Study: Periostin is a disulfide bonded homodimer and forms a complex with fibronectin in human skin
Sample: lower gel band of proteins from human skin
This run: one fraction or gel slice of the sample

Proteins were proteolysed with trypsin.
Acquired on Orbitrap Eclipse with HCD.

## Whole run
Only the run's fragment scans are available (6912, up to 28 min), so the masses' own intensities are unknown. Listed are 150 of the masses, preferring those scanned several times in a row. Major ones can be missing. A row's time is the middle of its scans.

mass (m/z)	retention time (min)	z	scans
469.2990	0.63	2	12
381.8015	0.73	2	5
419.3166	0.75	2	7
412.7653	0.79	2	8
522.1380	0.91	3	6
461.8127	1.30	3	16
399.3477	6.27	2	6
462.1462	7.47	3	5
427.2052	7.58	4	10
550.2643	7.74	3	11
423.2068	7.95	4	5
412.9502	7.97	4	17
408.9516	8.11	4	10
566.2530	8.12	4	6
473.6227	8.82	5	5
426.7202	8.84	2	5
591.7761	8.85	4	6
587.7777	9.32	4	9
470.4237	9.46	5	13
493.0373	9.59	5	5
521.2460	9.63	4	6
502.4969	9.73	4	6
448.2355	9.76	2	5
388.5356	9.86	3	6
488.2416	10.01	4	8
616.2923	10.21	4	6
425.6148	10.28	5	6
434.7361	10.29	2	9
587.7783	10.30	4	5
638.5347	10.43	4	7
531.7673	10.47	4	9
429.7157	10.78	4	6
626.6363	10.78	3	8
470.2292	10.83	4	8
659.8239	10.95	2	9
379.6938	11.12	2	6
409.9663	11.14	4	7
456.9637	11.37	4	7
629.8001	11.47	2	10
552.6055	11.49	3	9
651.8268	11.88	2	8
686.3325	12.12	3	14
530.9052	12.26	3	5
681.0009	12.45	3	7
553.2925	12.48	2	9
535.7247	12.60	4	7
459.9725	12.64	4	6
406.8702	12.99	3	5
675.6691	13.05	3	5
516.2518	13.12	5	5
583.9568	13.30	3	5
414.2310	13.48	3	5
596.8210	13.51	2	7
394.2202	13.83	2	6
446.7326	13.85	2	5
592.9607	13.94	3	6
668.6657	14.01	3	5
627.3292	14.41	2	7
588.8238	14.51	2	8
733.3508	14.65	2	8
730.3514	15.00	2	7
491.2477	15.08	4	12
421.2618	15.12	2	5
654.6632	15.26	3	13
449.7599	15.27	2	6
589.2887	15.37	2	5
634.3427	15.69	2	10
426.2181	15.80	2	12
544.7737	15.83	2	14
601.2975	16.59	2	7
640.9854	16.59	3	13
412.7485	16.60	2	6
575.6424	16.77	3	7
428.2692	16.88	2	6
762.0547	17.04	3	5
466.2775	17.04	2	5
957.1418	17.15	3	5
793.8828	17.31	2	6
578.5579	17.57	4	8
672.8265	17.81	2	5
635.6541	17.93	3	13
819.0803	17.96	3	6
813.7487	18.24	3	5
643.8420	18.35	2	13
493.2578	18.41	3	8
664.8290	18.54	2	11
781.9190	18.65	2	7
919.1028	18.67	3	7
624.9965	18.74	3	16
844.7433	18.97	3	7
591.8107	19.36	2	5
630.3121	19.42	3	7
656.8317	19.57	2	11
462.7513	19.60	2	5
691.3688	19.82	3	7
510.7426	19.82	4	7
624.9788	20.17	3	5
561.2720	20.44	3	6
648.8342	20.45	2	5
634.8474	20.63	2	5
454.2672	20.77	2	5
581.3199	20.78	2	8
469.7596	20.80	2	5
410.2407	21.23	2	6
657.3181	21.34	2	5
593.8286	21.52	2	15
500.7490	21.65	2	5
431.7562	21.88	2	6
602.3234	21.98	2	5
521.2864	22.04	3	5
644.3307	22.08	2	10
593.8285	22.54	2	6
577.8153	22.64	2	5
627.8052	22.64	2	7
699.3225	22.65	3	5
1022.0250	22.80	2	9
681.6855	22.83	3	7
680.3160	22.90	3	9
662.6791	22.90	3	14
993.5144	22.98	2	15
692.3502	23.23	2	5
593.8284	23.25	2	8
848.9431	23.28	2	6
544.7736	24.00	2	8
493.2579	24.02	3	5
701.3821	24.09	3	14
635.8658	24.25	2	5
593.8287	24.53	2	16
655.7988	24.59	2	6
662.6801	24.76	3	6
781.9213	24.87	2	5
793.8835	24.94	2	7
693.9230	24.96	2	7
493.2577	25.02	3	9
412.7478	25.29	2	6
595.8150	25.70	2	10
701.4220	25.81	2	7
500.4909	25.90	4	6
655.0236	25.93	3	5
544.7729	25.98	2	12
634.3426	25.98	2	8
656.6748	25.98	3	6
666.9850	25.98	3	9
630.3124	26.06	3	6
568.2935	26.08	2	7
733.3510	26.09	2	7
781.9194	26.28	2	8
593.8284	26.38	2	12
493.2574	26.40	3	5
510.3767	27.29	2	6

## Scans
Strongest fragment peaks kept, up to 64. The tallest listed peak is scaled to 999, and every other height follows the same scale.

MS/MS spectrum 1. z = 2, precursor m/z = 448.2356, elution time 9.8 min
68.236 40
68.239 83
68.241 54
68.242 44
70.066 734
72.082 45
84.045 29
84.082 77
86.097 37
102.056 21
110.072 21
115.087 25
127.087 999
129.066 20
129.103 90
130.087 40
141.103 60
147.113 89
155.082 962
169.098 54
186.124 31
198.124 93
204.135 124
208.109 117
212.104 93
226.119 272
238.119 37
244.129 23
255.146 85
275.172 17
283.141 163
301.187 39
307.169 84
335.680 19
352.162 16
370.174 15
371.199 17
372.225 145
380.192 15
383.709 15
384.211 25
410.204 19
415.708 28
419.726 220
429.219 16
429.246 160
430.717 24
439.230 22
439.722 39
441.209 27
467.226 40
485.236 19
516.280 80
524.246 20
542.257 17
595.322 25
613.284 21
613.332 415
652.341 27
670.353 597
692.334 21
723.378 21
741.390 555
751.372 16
Labelled peaks: 147.113 (y1 +K) | 204.135 (y2 +G) | 275.172 (y3 +A) | 372.225 (y4 +P) | 429.246 (y5 +G) | 516.280 (y6 +S) | 613.332 (y7 +P) | 307.169 (y7(2+)) | 670.353 (y8 +G) | 335.680 (y8(2+)) | 741.390 (y9 +A) | 371.199 (y9(2+)) | 419.726 (y10(2+) +P) | 155.082 (b2 +GP) | 226.119 (b3 +A) | 283.141 (b4 +G) | 380.192 (b5 +P) | 467.226 (b6 +S) | 524.246 (b7 +G) | 692.334 (b9 +PA) | 129.103 (y1-18) | 130.087 (y1-17) | 186.124 (y2-18) | 595.322 (y7-18) | 652.341 (y8-18) | 723.378 (y9-18) | 208.109 (b3-18) | 127.087 (a2) | 198.124 (a3) | 255.146 (a4) | 439.230 (parent-18(2+)) | 439.722 (parent-17(2+)) | 129.066 (internal-AG) | 141.103 (internal-PA-28) | 169.098 (internal-PA) | 410.204 (internal-PAGPS) | 70.066 (imm P) | 84.082 (imm K-17)
Call: GPAGPSGPAGK
Confidence: near certain, 99%
Protein: Collagen alpha-2(I) chain (COL1A2, P08123)

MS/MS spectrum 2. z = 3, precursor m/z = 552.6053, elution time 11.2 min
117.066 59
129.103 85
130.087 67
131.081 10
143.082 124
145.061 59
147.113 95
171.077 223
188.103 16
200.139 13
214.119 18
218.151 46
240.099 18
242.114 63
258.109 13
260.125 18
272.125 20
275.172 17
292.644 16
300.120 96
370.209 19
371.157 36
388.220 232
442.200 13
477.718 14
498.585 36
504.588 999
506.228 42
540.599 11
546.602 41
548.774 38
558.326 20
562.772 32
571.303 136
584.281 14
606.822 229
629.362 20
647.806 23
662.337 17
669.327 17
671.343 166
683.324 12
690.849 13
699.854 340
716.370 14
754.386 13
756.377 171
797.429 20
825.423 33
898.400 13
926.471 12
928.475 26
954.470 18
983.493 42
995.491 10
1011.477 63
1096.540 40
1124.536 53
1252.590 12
Labelled peaks: 147.113 (y1 +K) | 218.151 (y2 +A) | 275.172 (y3 +G) | 388.220 (y4 +P(ox)) | 558.326 (y6 +GL) | 629.362 (y7 +A) | 928.475 (y10 +P(ox)GE) | 571.303 (y12(2+) +GR) | 606.822 (y13(2+) +A) | 671.343 (y14(2+) +E) | 699.854 (y15(2+) +G) | 756.377 (y16(2+) +P(ox)) | 504.588 (y16(3+)) | 145.061 (b2 +GS) | 258.109 (b3 +P(ox)) | 898.400 (b10) | 129.103 (y1-18) | 130.087 (y1-17) | 200.139 (y2-18) | 370.209 (y4-18) | 662.337 (y14-18(2+)) | 690.849 (y15-18(2+)) | 240.099 (b3-18) | 117.066 (a2) | 546.602 (parent-18(3+)) | 143.082 (internal-P(ox)G-28) | 171.077 (internal-P(ox)G) | 242.114 (internal-P(ox)GA) | 300.120 (internal-P(ox)GE) | 371.157 (internal-P(ox)GEA) | 584.281 (internal-P(ox)GEAGR)
Call: GSP(ox)GEAGRP(ox)GEAGLP(ox)GAK
Confidence: likely, 75%
Alternatives: other (long shot, 25%)
Protein: Collagen alpha-1(I) chain (COL1A1, P02452), if the peptide is right

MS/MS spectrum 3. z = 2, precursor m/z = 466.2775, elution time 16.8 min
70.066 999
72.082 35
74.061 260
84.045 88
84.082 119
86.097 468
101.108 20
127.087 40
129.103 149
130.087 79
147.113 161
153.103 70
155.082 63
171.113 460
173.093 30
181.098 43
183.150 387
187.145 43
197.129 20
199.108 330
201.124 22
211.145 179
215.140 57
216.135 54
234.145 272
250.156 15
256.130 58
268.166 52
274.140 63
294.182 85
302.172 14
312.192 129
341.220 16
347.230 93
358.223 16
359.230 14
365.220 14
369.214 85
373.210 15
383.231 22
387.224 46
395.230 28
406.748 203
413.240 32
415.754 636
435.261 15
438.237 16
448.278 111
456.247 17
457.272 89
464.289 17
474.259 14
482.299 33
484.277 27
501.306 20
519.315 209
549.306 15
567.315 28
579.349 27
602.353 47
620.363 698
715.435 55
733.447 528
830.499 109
Labelled peaks: 147.113 (y1 +K) | 234.145 (y2 +S) | 347.230 (y3 +L) | 448.278 (y4 +T) | 519.315 (y5 +A) | 620.363 (y6 +T) | 733.447 (y7 +L) | 830.499 (y8 +P) | 415.754 (y8(2+)) | 199.108 (b2 +TP) | 312.192 (b3 +L) | 413.240 (b4 +T) | 484.277 (b5 +A) | 129.103 (y1-18) | 130.087 (y1-17) | 216.135 (y2-18) | 501.306 (y5-18) | 602.353 (y6-18) | 302.172 (y6-17(2+)) | 715.435 (y7-18) | 358.223 (y7-18(2+)) | 406.748 (y8-18(2+)) | 181.098 (b2-18) | 294.182 (b3-18) | 395.230 (b4-18) | 567.315 (b6-18) | 74.061 (a1) | 171.113 (a2) | 457.272 (parent-18(2+)) | 155.082 (internal-TA-18) | 173.093 (internal-TA) | 183.150 (internal-PL-28) | 187.145 (internal-LT-28) | 197.129 (internal-LT-18) | 201.124 (internal-LS) | 211.145 (internal-PL) | 215.140 (internal-LT) | 256.130 (internal-TAT-18) | 274.140 (internal-TAT) | 373.210 (internal-ATLS) | 383.231 (internal-PLTA) | 387.224 (internal-LTAT) | 70.066 (imm P) | 84.082 (imm K-17) | 86.097 (imm L/I) | 101.108 (imm K)
Call: TPLTATLSK
Confidence: near certain, 99%
Protein: Immunoglobulin heavy constant alpha 1 (IGHA1, P01876)

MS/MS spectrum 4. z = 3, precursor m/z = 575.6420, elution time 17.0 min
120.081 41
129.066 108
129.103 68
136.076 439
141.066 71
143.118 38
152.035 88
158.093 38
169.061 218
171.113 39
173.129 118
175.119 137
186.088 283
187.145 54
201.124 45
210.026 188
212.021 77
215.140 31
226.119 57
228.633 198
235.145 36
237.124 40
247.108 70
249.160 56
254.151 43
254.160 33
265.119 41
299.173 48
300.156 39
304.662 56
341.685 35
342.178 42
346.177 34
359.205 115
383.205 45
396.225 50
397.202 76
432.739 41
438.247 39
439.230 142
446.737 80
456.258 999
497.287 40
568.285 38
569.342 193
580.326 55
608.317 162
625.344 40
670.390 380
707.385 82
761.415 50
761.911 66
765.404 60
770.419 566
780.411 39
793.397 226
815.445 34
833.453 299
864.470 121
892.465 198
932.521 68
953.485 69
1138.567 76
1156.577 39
Labelled peaks: 175.119 (y1 +R) | 359.205 (y3 +PS) | 456.258 (y4 +P) | 228.633 (y4(2+)) | 569.342 (y5 +L) | 670.390 (y6 +T) | 833.453 (y7 +Y) | 932.521 (y8 +V) | 770.419 (y13(2+)) | 186.088 (b2 +GQ) | 568.285 (b5 +PRE) | 793.397 (b7 +PQ) | 397.202 (b7(2+)) | 892.465 (b8 +V) | 446.737 (b8(2+)) | 1156.577 (b10 +YT) | 342.178 (y3-17) | 438.247 (y4-18) | 439.230 (y4-17) | 815.445 (y7-18) | 761.415 (y13-18(2+)) | 761.911 (y13-17(2+)) | 169.061 (b2-17) | 1138.567 (b10-18) | 158.093 (a2) | 765.404 (a7) | 864.470 (a8) | 187.145 (internal-TL-28) | 215.140 (internal-TL) | 226.119 (internal-QP) | 237.124 (internal-YT-28) | 247.108 (internal-YT-18) | 254.160 (internal-PR) | 265.119 (internal-YT) | 383.205 (internal-PRE) | 608.317 (internal-PREPQ) | 707.385 (internal-PREPQV) | 136.076 (imm Y)
Call: GQPREPQVYTLPPSR
Confidence: near certain, 99%
Protein: Immunoglobulin gamma-1 heavy chain (P0DOX5) (or a close relative)

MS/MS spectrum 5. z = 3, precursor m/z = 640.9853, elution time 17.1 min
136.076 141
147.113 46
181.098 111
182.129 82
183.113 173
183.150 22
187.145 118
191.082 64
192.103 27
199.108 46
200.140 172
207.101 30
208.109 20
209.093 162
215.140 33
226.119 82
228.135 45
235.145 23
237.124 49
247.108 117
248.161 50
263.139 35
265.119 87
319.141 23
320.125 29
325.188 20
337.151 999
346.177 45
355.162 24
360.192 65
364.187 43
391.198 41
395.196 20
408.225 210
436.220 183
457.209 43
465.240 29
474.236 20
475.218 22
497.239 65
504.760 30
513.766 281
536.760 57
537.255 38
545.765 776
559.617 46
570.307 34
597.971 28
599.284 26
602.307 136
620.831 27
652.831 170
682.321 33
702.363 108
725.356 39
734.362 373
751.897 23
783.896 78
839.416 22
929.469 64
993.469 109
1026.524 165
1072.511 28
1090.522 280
Labelled peaks: 147.113 (y1 +K) | 248.161 (y2 +T) | 395.196 (y3 +M(ox)) | 993.469 (y8) | 497.239 (y8(2+)) | 1090.522 (y9 +P) | 545.765 (y9(2+)) | 602.307 (y10(2+) +L) | 652.831 (y11(2+) +T) | 734.362 (y12(2+) +Y) | 783.896 (y13(2+) +V) | 597.971 (y15(3+) +PQ) | 355.162 (b3 +EPQ) | 929.469 (y8-64) | 465.240 (y8-64(2+)) | 1026.524 (y9-64) | 1072.511 (y9-18) | 513.766 (y9-64(2+)) | 536.760 (y9-18(2+)) | 537.255 (y9-17(2+)) | 570.307 (y10-64(2+)) | 620.831 (y11-64(2+)) | 702.363 (y12-64(2+)) | 725.356 (y12-18(2+)) | 751.897 (y13-64(2+)) | 839.416 (y14-17(2+)) | 209.093 (b2-18) | 337.151 (b3-18) | 436.220 (b4-18) | 599.284 (b5-18) | 199.108 (a2) | 187.145 (internal-TL-28) | 200.140 (internal-QV-28) | 215.140 (internal-TL) | 226.119 (internal-PQ) | 228.135 (internal-QV) | 235.145 (internal-VY-28) | 237.124 (internal-YT-28) | 247.108 (internal-YT-18) | 263.139 (internal-VY) | 265.119 (internal-YT) | 325.188 (internal-PQV) | 346.177 (internal-VYT-18) | 364.187 (internal-VYT) | 391.198 (internal-QVY) | 136.076 (imm Y)
Call: EPQVYTLPPSREEM(ox)TK
Confidence: near certain, 99%
Protein: Immunoglobulin heavy constant gamma 2 (IGHG2, P01859) (or a close relative)

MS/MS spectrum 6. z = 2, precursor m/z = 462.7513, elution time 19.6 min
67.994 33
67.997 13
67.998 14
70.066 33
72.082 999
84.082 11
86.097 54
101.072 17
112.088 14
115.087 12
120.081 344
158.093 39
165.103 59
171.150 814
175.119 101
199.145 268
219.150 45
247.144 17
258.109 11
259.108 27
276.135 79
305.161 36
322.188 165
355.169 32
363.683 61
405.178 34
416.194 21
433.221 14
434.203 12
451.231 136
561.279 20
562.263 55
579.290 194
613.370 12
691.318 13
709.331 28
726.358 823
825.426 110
Labelled peaks: 175.119 (y1 +R) | 322.188 (y2 +F) | 451.231 (y3 +E) | 579.290 (y4 +Q) | 726.358 (y5 +F) | 363.683 (y5(2+)) | 825.426 (y6 +V) | 199.145 (b2 +VV) | 158.093 (y1-17) | 305.161 (y2-17) | 433.221 (y3-18) | 434.203 (y3-17) | 561.279 (y4-18) | 562.263 (y4-17) | 709.331 (y5-17) | 355.169 (y5-17(2+)) | 171.150 (a2) | 219.150 (internal-VF-28) | 247.144 (internal-VF) | 258.109 (internal-QE) | 276.135 (internal-FQ) | 405.178 (internal-FQE) | 72.082 (imm V) | 101.072 (imm Q) | 112.088 (imm R-17) | 120.081 (imm F)
Call: VVFQEFR
Confidence: near certain, 99%
Protein: Myosin-9 (MYH9, P35579)

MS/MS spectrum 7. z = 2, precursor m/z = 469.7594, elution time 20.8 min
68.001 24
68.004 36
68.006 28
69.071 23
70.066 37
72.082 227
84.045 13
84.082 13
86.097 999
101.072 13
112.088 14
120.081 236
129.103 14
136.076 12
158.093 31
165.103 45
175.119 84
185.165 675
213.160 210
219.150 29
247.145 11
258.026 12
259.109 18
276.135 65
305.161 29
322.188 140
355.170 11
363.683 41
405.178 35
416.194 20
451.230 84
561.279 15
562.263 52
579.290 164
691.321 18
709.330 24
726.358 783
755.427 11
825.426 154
Labelled peaks: 175.119 (y1 +R) | 322.188 (y2 +F) | 451.230 (y3 +E) | 579.290 (y4 +Q) | 726.358 (y5 +F) | 363.683 (y5(2+)) | 825.426 (y6 +V) | 213.160 (b2 +IV) | 158.093 (y1-17) | 305.161 (y2-17) | 561.279 (y4-18) | 562.263 (y4-17) | 709.330 (y5-17) | 355.170 (y5-17(2+)) | 185.165 (a2) | 219.150 (internal-VF-28) | 247.145 (internal-VF) | 276.135 (internal-FQ) | 405.178 (internal-FQE) | 72.082 (imm V) | 84.045 (imm E-18) | 86.097 (imm L/I) | 101.072 (imm Q) | 112.088 (imm R-17) | 120.081 (imm F)
Call: IVFQEFR
Confidence: near certain, 99%
Protein: Myosin-11 (MYH11, P35749) (or a close relative)

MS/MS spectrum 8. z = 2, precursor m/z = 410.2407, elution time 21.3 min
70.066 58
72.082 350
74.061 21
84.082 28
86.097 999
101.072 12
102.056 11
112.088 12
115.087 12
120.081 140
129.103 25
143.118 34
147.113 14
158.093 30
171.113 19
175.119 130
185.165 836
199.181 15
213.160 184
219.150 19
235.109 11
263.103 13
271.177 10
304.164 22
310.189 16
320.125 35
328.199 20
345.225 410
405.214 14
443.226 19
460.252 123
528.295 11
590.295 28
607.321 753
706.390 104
Labelled peaks: 175.119 (y1 +R) | 345.225 (y3 +GL) | 460.252 (y4 +D) | 607.321 (y5 +F) | 304.164 (y5(2+)) | 706.390 (y6 +V) | 213.160 (b2 +LV) | 158.093 (y1-17) | 271.177 (y2-17) | 328.199 (y3-17) | 443.226 (y4-17) | 590.295 (y5-17) | 185.165 (a2) | 143.118 (internal-GL-28) | 171.113 (internal-GL) | 235.109 (internal-FD-28) | 263.103 (internal-FD) | 320.125 (internal-FDG) | 72.082 (imm V) | 86.097 (imm L/I) | 112.088 (imm R-17) | 120.081 (imm F)
Call: LVFDGLR
Confidence: near certain, 98%
Protein: Desmoplakin (DSP, P15924)

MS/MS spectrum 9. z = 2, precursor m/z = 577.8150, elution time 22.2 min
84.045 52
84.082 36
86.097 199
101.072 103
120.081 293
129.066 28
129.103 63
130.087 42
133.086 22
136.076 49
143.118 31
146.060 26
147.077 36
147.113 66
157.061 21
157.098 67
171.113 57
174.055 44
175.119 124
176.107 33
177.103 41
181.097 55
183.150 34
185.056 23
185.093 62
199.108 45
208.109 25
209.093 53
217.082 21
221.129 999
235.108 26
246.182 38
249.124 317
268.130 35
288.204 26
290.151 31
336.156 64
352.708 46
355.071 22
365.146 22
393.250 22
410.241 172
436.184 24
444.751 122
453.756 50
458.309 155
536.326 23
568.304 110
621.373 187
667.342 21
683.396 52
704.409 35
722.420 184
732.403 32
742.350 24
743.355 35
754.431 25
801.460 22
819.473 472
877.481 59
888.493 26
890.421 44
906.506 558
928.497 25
Labelled peaks: 175.119 (y1 +R) | 288.204 (y2 +L) | 458.309 (y4 +GL) | 621.373 (y5 +Y) | 722.420 (y6 +T) | 819.473 (y7 +P) | 410.241 (y7(2+)) | 906.506 (y8 +S) | 453.756 (y8(2+)) | 249.124 (b2 +TF) | 336.156 (b3 +S) | 704.409 (y6-18) | 352.708 (y6-18(2+)) | 801.460 (y7-18) | 888.493 (y8-18) | 444.751 (y8-18(2+)) | 221.129 (a2) | 143.118 (internal-GL-28) | 157.098 (internal-SP-28) | 171.113 (internal-GL) | 181.097 (internal-PT-18) | 185.093 (internal-SP) | 199.108 (internal-PT) | 235.108 (internal-FS) | 86.097 (imm L/I) | 120.081 (imm F) | 136.076 (imm Y)
Call: TFSPTYGLLR
Confidence: near certain, 99%
Protein: Synemin (SYNM, O15061)

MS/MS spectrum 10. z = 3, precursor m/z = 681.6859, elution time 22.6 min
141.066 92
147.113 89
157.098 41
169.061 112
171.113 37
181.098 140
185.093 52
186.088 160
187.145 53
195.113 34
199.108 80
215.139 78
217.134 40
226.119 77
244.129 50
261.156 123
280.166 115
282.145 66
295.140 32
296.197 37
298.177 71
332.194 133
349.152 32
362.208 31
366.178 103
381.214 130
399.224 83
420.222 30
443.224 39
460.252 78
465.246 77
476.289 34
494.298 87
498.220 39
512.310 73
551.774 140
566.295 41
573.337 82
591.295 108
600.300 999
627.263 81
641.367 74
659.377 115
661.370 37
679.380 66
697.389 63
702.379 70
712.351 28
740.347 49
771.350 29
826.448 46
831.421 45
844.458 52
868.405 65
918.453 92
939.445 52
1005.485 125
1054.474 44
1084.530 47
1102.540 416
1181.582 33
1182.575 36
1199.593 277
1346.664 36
Labelled peaks: 147.113 (y1 +K) | 261.156 (y2 +N) | 332.194 (y3 +A) | 460.252 (y4 +Q) | 573.337 (y5 +L) | 702.379 (y6 +E) | 831.421 (y7 +E) | 918.453 (y8 +S) | 1005.485 (y9 +S) | 1102.540 (y10 +P) | 551.774 (y10(2+)) | 1199.593 (y11 +P) | 600.300 (y11(2+)) | 1346.664 (y12 +F) | 186.088 (b2 +AN) | 697.389 (b7) | 844.458 (b8 +F) | 244.129 (y2-17) | 443.224 (y4-17) | 1084.530 (y10-18) | 1181.582 (y11-18) | 1182.575 (y11-17) | 591.295 (y11-18(2+)) | 169.061 (b2-17) | 366.178 (b4-18) | 465.246 (b5-18) | 566.295 (b6-18) | 679.380 (b7-18) | 826.448 (b8-18) | 157.098 (internal-PS-28) | 171.113 (internal-PT-28) | 181.098 (internal-PT-18) | 185.093 (internal-PS) | 187.145 (internal-TL-28) | 195.113 (internal-PP) | 199.108 (internal-PT) | 215.139 (internal-TL) | 280.166 (internal-PTV-18) | 282.145 (internal-PPS) | 298.177 (internal-PTV) | 362.208 (internal-TLF) | 399.224 (internal-PTVT) | 498.220 (internal-PPSSE) | 512.310 (internal-PTVTL) | 627.263 (internal-PPSSEE) | 659.377 (internal-PTVTLF)
Call: ANPTVTLFPPSSEELQANK
Confidence: near certain, 99%
Protein: Immunoglobulin lambda-1 light chain (P0DOX8) (or a close relative)

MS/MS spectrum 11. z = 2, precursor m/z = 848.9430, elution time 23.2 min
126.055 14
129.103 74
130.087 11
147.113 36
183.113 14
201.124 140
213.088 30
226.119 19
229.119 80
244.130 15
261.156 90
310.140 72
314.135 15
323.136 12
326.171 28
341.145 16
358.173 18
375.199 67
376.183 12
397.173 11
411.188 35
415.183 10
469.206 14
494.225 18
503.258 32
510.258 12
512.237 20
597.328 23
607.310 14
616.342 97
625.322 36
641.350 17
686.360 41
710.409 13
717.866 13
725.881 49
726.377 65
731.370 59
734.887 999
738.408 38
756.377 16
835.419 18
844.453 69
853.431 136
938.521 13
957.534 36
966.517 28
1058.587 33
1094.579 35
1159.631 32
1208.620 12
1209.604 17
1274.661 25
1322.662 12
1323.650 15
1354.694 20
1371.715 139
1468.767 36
Labelled peaks: 147.113 (y1 +K) | 261.156 (y2 +N) | 375.199 (y3 +N) | 503.258 (y4 +Q) | 616.342 (y5 +L) | 731.370 (y6 +D) | 844.453 (y7 +L) | 957.534 (y8 +L) | 1058.587 (y9 +T) | 1159.631 (y10 +T) | 1274.661 (y11 +D) | 1371.715 (y12 +P) | 686.360 (y12(2+)) | 1468.767 (y13 +P) | 734.887 (y13(2+)) | 229.119 (b2 +DL) | 326.171 (b3 +P) | 853.431 (b8) | 966.517 (b9 +L) | 129.103 (y1-18) | 130.087 (y1-17) | 244.130 (y2-17) | 358.173 (y3-17) | 1354.694 (y12-17) | 725.881 (y13-18(2+)) | 726.377 (y13-17(2+)) | 835.419 (b8-18) | 201.124 (a2) | 938.521 (a9) | 213.088 (internal-PD) | 310.140 (internal-PPD) | 314.135 (internal-PDT) | 411.188 (internal-PPDT) | 415.183 (internal-PDTT) | 512.237 (internal-PPDTT) | 625.322 (internal-PPDTTL) | 641.350 (internal-PDTTLL)
Call: DLPPDTTLLDLQNNK
Confidence: near certain, 99%
Protein: Decorin (DCN, P07585)

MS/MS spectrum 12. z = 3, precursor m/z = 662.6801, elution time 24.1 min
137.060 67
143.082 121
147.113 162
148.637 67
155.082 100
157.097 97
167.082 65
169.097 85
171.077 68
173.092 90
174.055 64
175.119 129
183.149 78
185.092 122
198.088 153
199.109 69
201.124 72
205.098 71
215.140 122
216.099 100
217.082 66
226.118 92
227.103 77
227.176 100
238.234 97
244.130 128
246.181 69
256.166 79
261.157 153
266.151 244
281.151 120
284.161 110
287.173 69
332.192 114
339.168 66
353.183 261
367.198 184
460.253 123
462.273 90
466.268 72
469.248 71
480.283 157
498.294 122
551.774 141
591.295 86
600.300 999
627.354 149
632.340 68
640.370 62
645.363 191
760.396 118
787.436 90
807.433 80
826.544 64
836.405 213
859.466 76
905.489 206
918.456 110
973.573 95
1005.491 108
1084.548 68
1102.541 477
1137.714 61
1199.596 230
Labelled peaks: 147.113 (y1 +K) | 261.157 (y2 +N) | 332.192 (y3 +A) | 460.253 (y4 +Q) | 287.173 (y5(2+) +L) | 918.456 (y8 +SEE) | 1005.491 (y9 +S) | 1102.541 (y10 +P) | 551.774 (y10(2+)) | 1199.596 (y11 +P) | 600.300 (y11(2+)) | 143.082 (b2 +AA) | 640.370 (b7) | 787.436 (b8 +F) | 244.130 (y2-17) | 591.295 (y11-18(2+)) | 266.151 (internal-PSV-18) | 284.161 (internal-PSV) | 498.294 (internal-PSVTL) | 645.363 (internal-PSVTLF)
Call: AAPSVTLFPPSSEELQANK
Confidence: near certain, 99%
Protein: Immunoglobulin lambda constant 2 (IGLC2, P0DOY2) (or a close relative)

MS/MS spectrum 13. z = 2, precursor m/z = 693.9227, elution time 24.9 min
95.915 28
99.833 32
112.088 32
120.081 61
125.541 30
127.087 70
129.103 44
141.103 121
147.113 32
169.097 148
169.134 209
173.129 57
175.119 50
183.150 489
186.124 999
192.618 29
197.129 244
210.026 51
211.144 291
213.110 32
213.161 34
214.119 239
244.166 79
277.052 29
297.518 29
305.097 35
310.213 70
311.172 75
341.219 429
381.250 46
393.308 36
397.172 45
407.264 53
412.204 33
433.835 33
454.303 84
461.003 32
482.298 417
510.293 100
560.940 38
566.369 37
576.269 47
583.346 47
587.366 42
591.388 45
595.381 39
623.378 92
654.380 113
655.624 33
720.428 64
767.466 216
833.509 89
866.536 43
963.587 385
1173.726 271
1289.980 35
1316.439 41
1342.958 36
Labelled peaks: 147.113 (y1 +K) | 244.166 (y2 +P) | 341.219 (y3 +P) | 454.303 (y4 +L) | 583.346 (y5 +E) | 654.380 (y6 +A) | 767.466 (y7 +I) | 866.536 (y8 +V) | 963.587 (y9 +P) | 482.298 (y9(2+)) | 1173.726 (y11 +PL) | 587.366 (y11(2+)) | 214.119 (b2 +NV) | 311.172 (b3 +P) | 129.103 (y1-18) | 186.124 (a2) | 169.134 (internal-VP-28) | 183.150 (internal-PL-28) | 197.129 (internal-VP) | 211.144 (internal-PL) | 213.161 (internal-VI) | 310.213 (internal-VPL) | 381.250 (internal-PVIA) | 407.264 (internal-VPLP) | 510.293 (internal-PVIAE) | 591.388 (internal-PLPVIA) | 623.378 (internal-PVIAEL)
Call: NVPLPVIAELPPK
Confidence: near certain, 99%
Protein: Immunoglobulin heavy constant mu (IGHM, P01871) (or a close relative)

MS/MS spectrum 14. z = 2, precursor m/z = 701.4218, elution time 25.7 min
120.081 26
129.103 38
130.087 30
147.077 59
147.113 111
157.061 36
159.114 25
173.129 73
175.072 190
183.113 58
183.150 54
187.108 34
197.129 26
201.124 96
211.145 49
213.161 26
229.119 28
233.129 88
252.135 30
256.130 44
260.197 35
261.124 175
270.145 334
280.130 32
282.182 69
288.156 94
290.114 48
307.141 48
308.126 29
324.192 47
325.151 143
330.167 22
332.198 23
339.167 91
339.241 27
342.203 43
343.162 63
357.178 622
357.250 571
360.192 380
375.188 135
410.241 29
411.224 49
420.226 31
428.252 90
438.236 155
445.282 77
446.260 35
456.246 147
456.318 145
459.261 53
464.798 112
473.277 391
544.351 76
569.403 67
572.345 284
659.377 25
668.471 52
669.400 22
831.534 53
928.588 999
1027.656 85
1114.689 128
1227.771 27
Labelled peaks: 147.113 (y1 +K) | 260.197 (y2 +L) | 357.250 (y3 +P) | 456.318 (y4 +V) | 569.403 (y5 +I) | 668.471 (y6 +V) | 831.534 (y7 +Y) | 928.588 (y8 +P) | 464.798 (y8(2+)) | 1027.656 (y9 +V) | 1114.689 (y10 +S) | 1227.771 (y11 +L) | 175.072 (b2 +SS) | 288.156 (b3 +L) | 375.188 (b4 +S) | 129.103 (y1-18) | 130.087 (y1-17) | 339.241 (y3-18) | 157.061 (b2-18) | 270.145 (b3-18) | 357.178 (b4-18) | 456.246 (b5-18) | 147.077 (a2) | 159.114 (internal-SV-28) | 173.129 (internal-SL-28) | 183.113 (internal-SL-18) | 183.150 (internal-PL-28) | 187.108 (internal-SV) | 197.129 (internal-VP) | 201.124 (internal-SL) | 211.145 (internal-PL) | 213.161 (internal-VI) | 233.129 (internal-PY-28) | 261.124 (internal-PY) | 360.192 (internal-VPY) | 459.261 (internal-VPYV) | 473.277 (internal-PYVI) | 572.345 (internal-PYVIV) | 669.400 (internal-PYVIVP)
Call: SSLSVPYVIVPLK
Confidence: near certain, 99%
Protein: Complement C3 (C3, P01024)

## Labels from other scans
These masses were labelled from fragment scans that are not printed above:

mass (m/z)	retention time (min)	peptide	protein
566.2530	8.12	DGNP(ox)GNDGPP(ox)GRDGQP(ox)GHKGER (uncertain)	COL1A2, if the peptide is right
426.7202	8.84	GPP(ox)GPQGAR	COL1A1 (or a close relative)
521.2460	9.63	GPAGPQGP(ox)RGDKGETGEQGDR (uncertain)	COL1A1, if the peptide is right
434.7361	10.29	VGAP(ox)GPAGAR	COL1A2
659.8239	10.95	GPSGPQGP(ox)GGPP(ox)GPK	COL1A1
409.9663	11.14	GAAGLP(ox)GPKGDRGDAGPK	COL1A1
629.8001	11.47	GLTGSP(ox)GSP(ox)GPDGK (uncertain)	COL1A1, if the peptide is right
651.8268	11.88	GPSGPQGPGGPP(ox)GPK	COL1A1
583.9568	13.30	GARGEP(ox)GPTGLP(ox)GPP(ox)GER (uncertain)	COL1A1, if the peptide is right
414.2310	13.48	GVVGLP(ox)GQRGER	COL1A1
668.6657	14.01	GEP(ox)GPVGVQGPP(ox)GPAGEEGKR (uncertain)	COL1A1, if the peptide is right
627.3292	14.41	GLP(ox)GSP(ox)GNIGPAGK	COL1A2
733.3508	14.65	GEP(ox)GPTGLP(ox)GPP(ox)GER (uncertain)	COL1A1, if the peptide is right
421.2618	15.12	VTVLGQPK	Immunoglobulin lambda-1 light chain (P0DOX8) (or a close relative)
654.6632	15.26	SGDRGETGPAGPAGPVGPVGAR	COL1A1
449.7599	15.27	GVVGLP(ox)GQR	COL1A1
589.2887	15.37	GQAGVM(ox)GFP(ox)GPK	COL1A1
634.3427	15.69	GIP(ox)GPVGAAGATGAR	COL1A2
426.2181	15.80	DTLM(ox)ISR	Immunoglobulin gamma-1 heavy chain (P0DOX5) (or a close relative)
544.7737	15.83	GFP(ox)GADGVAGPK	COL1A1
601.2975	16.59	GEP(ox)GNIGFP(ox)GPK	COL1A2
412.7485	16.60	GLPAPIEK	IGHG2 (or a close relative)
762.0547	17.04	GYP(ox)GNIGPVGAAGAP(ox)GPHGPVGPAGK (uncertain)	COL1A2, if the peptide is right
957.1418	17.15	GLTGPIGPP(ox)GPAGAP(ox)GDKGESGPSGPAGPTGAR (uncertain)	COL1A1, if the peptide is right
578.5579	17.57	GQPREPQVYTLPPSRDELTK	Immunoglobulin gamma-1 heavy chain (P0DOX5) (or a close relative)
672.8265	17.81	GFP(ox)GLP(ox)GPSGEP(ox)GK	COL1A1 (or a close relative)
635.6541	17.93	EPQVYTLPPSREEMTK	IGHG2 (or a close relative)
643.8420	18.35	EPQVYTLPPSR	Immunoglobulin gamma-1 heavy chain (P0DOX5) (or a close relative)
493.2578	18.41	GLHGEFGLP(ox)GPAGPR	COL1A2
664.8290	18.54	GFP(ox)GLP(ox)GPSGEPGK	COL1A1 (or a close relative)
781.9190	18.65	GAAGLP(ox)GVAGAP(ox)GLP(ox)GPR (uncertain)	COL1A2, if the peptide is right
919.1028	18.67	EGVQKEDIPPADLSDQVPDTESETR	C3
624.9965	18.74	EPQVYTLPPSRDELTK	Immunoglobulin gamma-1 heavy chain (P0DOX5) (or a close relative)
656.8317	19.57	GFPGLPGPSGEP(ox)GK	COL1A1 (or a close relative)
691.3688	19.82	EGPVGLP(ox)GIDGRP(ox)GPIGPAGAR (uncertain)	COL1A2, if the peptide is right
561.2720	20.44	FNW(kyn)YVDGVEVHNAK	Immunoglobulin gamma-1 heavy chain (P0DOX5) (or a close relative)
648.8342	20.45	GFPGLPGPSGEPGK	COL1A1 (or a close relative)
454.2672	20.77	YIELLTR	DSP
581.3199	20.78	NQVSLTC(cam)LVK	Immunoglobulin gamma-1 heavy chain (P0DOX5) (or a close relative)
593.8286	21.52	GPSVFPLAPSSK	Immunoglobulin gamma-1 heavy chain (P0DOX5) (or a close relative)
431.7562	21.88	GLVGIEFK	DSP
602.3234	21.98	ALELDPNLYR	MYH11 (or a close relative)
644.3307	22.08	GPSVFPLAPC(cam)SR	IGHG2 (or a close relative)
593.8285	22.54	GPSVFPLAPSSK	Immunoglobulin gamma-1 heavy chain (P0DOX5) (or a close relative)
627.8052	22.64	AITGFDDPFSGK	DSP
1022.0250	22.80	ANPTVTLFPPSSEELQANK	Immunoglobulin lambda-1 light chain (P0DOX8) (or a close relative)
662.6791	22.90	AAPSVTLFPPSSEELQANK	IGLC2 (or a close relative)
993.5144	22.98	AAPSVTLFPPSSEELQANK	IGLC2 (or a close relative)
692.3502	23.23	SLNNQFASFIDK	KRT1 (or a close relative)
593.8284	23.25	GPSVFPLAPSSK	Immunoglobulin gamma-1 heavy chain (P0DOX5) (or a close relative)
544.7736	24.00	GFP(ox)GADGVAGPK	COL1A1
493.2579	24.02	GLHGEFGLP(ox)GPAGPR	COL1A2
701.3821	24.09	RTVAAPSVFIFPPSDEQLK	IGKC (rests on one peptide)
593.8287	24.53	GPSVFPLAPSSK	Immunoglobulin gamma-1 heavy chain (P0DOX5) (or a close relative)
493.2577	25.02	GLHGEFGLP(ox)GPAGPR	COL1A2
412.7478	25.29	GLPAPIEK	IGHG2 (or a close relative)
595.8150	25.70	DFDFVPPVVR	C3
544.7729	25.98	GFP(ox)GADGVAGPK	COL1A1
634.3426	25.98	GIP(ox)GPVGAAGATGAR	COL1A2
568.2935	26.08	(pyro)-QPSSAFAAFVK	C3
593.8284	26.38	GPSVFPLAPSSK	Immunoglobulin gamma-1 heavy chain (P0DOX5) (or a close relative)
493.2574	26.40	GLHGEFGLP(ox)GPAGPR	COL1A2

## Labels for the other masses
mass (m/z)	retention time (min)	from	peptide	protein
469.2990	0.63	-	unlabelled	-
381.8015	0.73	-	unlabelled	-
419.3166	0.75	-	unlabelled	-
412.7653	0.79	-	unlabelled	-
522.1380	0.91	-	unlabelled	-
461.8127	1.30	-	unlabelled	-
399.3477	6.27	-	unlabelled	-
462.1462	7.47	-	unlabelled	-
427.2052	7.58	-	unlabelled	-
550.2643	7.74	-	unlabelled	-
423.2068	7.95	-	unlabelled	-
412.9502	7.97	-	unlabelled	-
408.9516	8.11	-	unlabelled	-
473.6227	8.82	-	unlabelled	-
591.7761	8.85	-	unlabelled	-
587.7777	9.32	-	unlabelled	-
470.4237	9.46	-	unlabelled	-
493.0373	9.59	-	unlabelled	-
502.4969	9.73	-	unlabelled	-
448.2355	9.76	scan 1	GPAGPSGPAGK	COL1A2
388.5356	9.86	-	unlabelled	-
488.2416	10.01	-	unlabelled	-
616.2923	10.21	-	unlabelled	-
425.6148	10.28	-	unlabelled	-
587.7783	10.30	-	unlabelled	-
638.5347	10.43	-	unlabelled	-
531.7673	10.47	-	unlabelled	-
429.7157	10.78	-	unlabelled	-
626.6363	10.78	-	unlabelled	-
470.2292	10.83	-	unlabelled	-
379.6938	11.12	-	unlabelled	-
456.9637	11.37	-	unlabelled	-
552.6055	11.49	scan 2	GSP(ox)GEAGRP(ox)GEAGLP(ox)GAK (uncertain)	COL1A1, if the peptide is right
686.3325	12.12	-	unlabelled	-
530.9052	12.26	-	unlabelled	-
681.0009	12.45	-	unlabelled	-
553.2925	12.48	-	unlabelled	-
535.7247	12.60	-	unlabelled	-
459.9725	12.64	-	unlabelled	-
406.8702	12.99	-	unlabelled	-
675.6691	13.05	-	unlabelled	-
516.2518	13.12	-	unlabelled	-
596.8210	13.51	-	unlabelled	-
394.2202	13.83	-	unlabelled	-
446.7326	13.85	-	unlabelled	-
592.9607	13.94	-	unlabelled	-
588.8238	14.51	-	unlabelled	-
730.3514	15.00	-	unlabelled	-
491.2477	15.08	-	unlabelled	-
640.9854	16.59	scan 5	EPQVYTLPPSREEM(ox)TK	IGHG2 (or a close relative)
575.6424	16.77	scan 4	GQPREPQVYTLPPSR	Immunoglobulin gamma-1 heavy chain (P0DOX5) (or a close relative)
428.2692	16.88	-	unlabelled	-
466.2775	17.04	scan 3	TPLTATLSK	IGHA1
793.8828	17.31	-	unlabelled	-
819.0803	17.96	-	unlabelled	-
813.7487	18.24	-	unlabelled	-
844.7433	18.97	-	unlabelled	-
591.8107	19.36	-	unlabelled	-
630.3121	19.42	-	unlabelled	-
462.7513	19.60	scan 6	VVFQEFR	MYH9
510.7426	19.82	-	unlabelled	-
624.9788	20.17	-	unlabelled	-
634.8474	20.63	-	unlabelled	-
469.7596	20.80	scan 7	IVFQEFR	MYH11 (or a close relative)
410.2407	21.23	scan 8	LVFDGLR	DSP
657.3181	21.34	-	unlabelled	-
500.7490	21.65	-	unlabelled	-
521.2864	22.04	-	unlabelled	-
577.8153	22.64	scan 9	TFSPTYGLLR	SYNM
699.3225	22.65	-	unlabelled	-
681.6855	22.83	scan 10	ANPTVTLFPPSSEELQANK	Immunoglobulin lambda-1 light chain (P0DOX8) (or a close relative)
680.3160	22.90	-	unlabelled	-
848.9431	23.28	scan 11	DLPPDTTLLDLQNNK	DCN
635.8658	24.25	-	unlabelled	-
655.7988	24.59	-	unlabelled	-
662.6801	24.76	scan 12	AAPSVTLFPPSSEELQANK	IGLC2 (or a close relative)
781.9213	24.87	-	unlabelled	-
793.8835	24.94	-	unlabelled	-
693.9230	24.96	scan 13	NVPLPVIAELPPK	IGHM (or a close relative)
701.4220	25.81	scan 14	SSLSVPYVIVPLK	C3
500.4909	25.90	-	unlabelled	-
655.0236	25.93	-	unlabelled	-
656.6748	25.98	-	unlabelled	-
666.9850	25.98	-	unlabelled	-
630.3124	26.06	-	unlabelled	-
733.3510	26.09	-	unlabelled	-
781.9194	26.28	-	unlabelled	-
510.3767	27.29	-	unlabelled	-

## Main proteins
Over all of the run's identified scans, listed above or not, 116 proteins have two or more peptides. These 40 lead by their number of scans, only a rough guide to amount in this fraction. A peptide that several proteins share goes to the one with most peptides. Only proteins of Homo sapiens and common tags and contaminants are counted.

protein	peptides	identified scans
Collagen alpha-1(I) chain (COL1A1, P02452)	60	324
Collagen alpha-2(I) chain (COL1A2, P08123)	56	286
Desmoplakin (DSP, P15924)	142	241
Complement C3 (C3, P01024)	66	223
Immunoglobulin gamma-1 heavy chain (P0DOX5)	16	158
Myosin-9 (MYH9, P35579)	80	126
Myosin-11 (MYH11, P35749)	64	120
Trypsin (P00761, Sus scrofa), a common contaminant	3	117
Periplakin (PPL, O60437)	73	94
Filamin-A (FLNA, P21333)	58	84
Immunoglobulin heavy constant gamma 2 (IGHG2, P01859)	10	74
Keratin, type II cytoskeletal 1 (KRT1, P04264)	26	57
Complement C4-A (C4A, P0C0L4)	27	50
Filaggrin (FLG, P20930)	25	50
Neuroblast differentiation-associated protein AHNAK (AHNAK, Q09666)	40	47
Albumin (ALB, P02768)	22	47
Immunoglobulin heavy constant alpha 1 (IGHA1, P01876)	11	47
Envoplakin (EVPL, Q92817)	40	46
Immunoglobulin kappa light chain (P0DOX7)	7	45
Immunoglobulin lambda constant 2 (IGLC2, P0DOY2) (or a close relative)	4	44
Plectin (PLEC, Q15149)	34	39
Apolipoprotein B-100 (APOB, P04114)	25	35
Keratin, type I cytoskeletal 10 (KRT10, P13645)	18	35
Myosin-14 (MYH14, Q7Z406)	30	33
Talin-1 (TLN1, Q9Y490)	28	33
Keratin, type I cytoskeletal 14 (KRT14, P02533)	19	33
Ras GTPase-activating-like protein IQGAP1 (IQGAP1, P46940)	24	29
Keratin, type II cytoskeletal 5 (KRT5, P13647)	19	29
Hemoglobin subunit beta (HBB, P68871)	10	29
Immunoglobulin lambda-1 light chain (P0DOX8) (or a close relative)	7	29
Epiplakin (EPPK1, P58107)	21	26
Collagen alpha-2(V) chain (COL5A2, P05997)	12	23
Ankyrin-1 (ANK1, P16157)	20	21
Plakophilin-1 (PKP1, Q13835)	16	20
Keratin, type II cytoskeletal 6A (KRT6A, P02538) (or a close relative)	12	19
Decorin (DCN, P07585)	7	19
Integrin beta-4 (ITGB4, P16144)	15	18
Alpha-2-macroglobulin (A2M, P01023)	13	18
Collagen alpha-1(V) chain (COL5A1, P20908)	6	18
Hemoglobin subunit alpha (HBA1, P69905)	6	18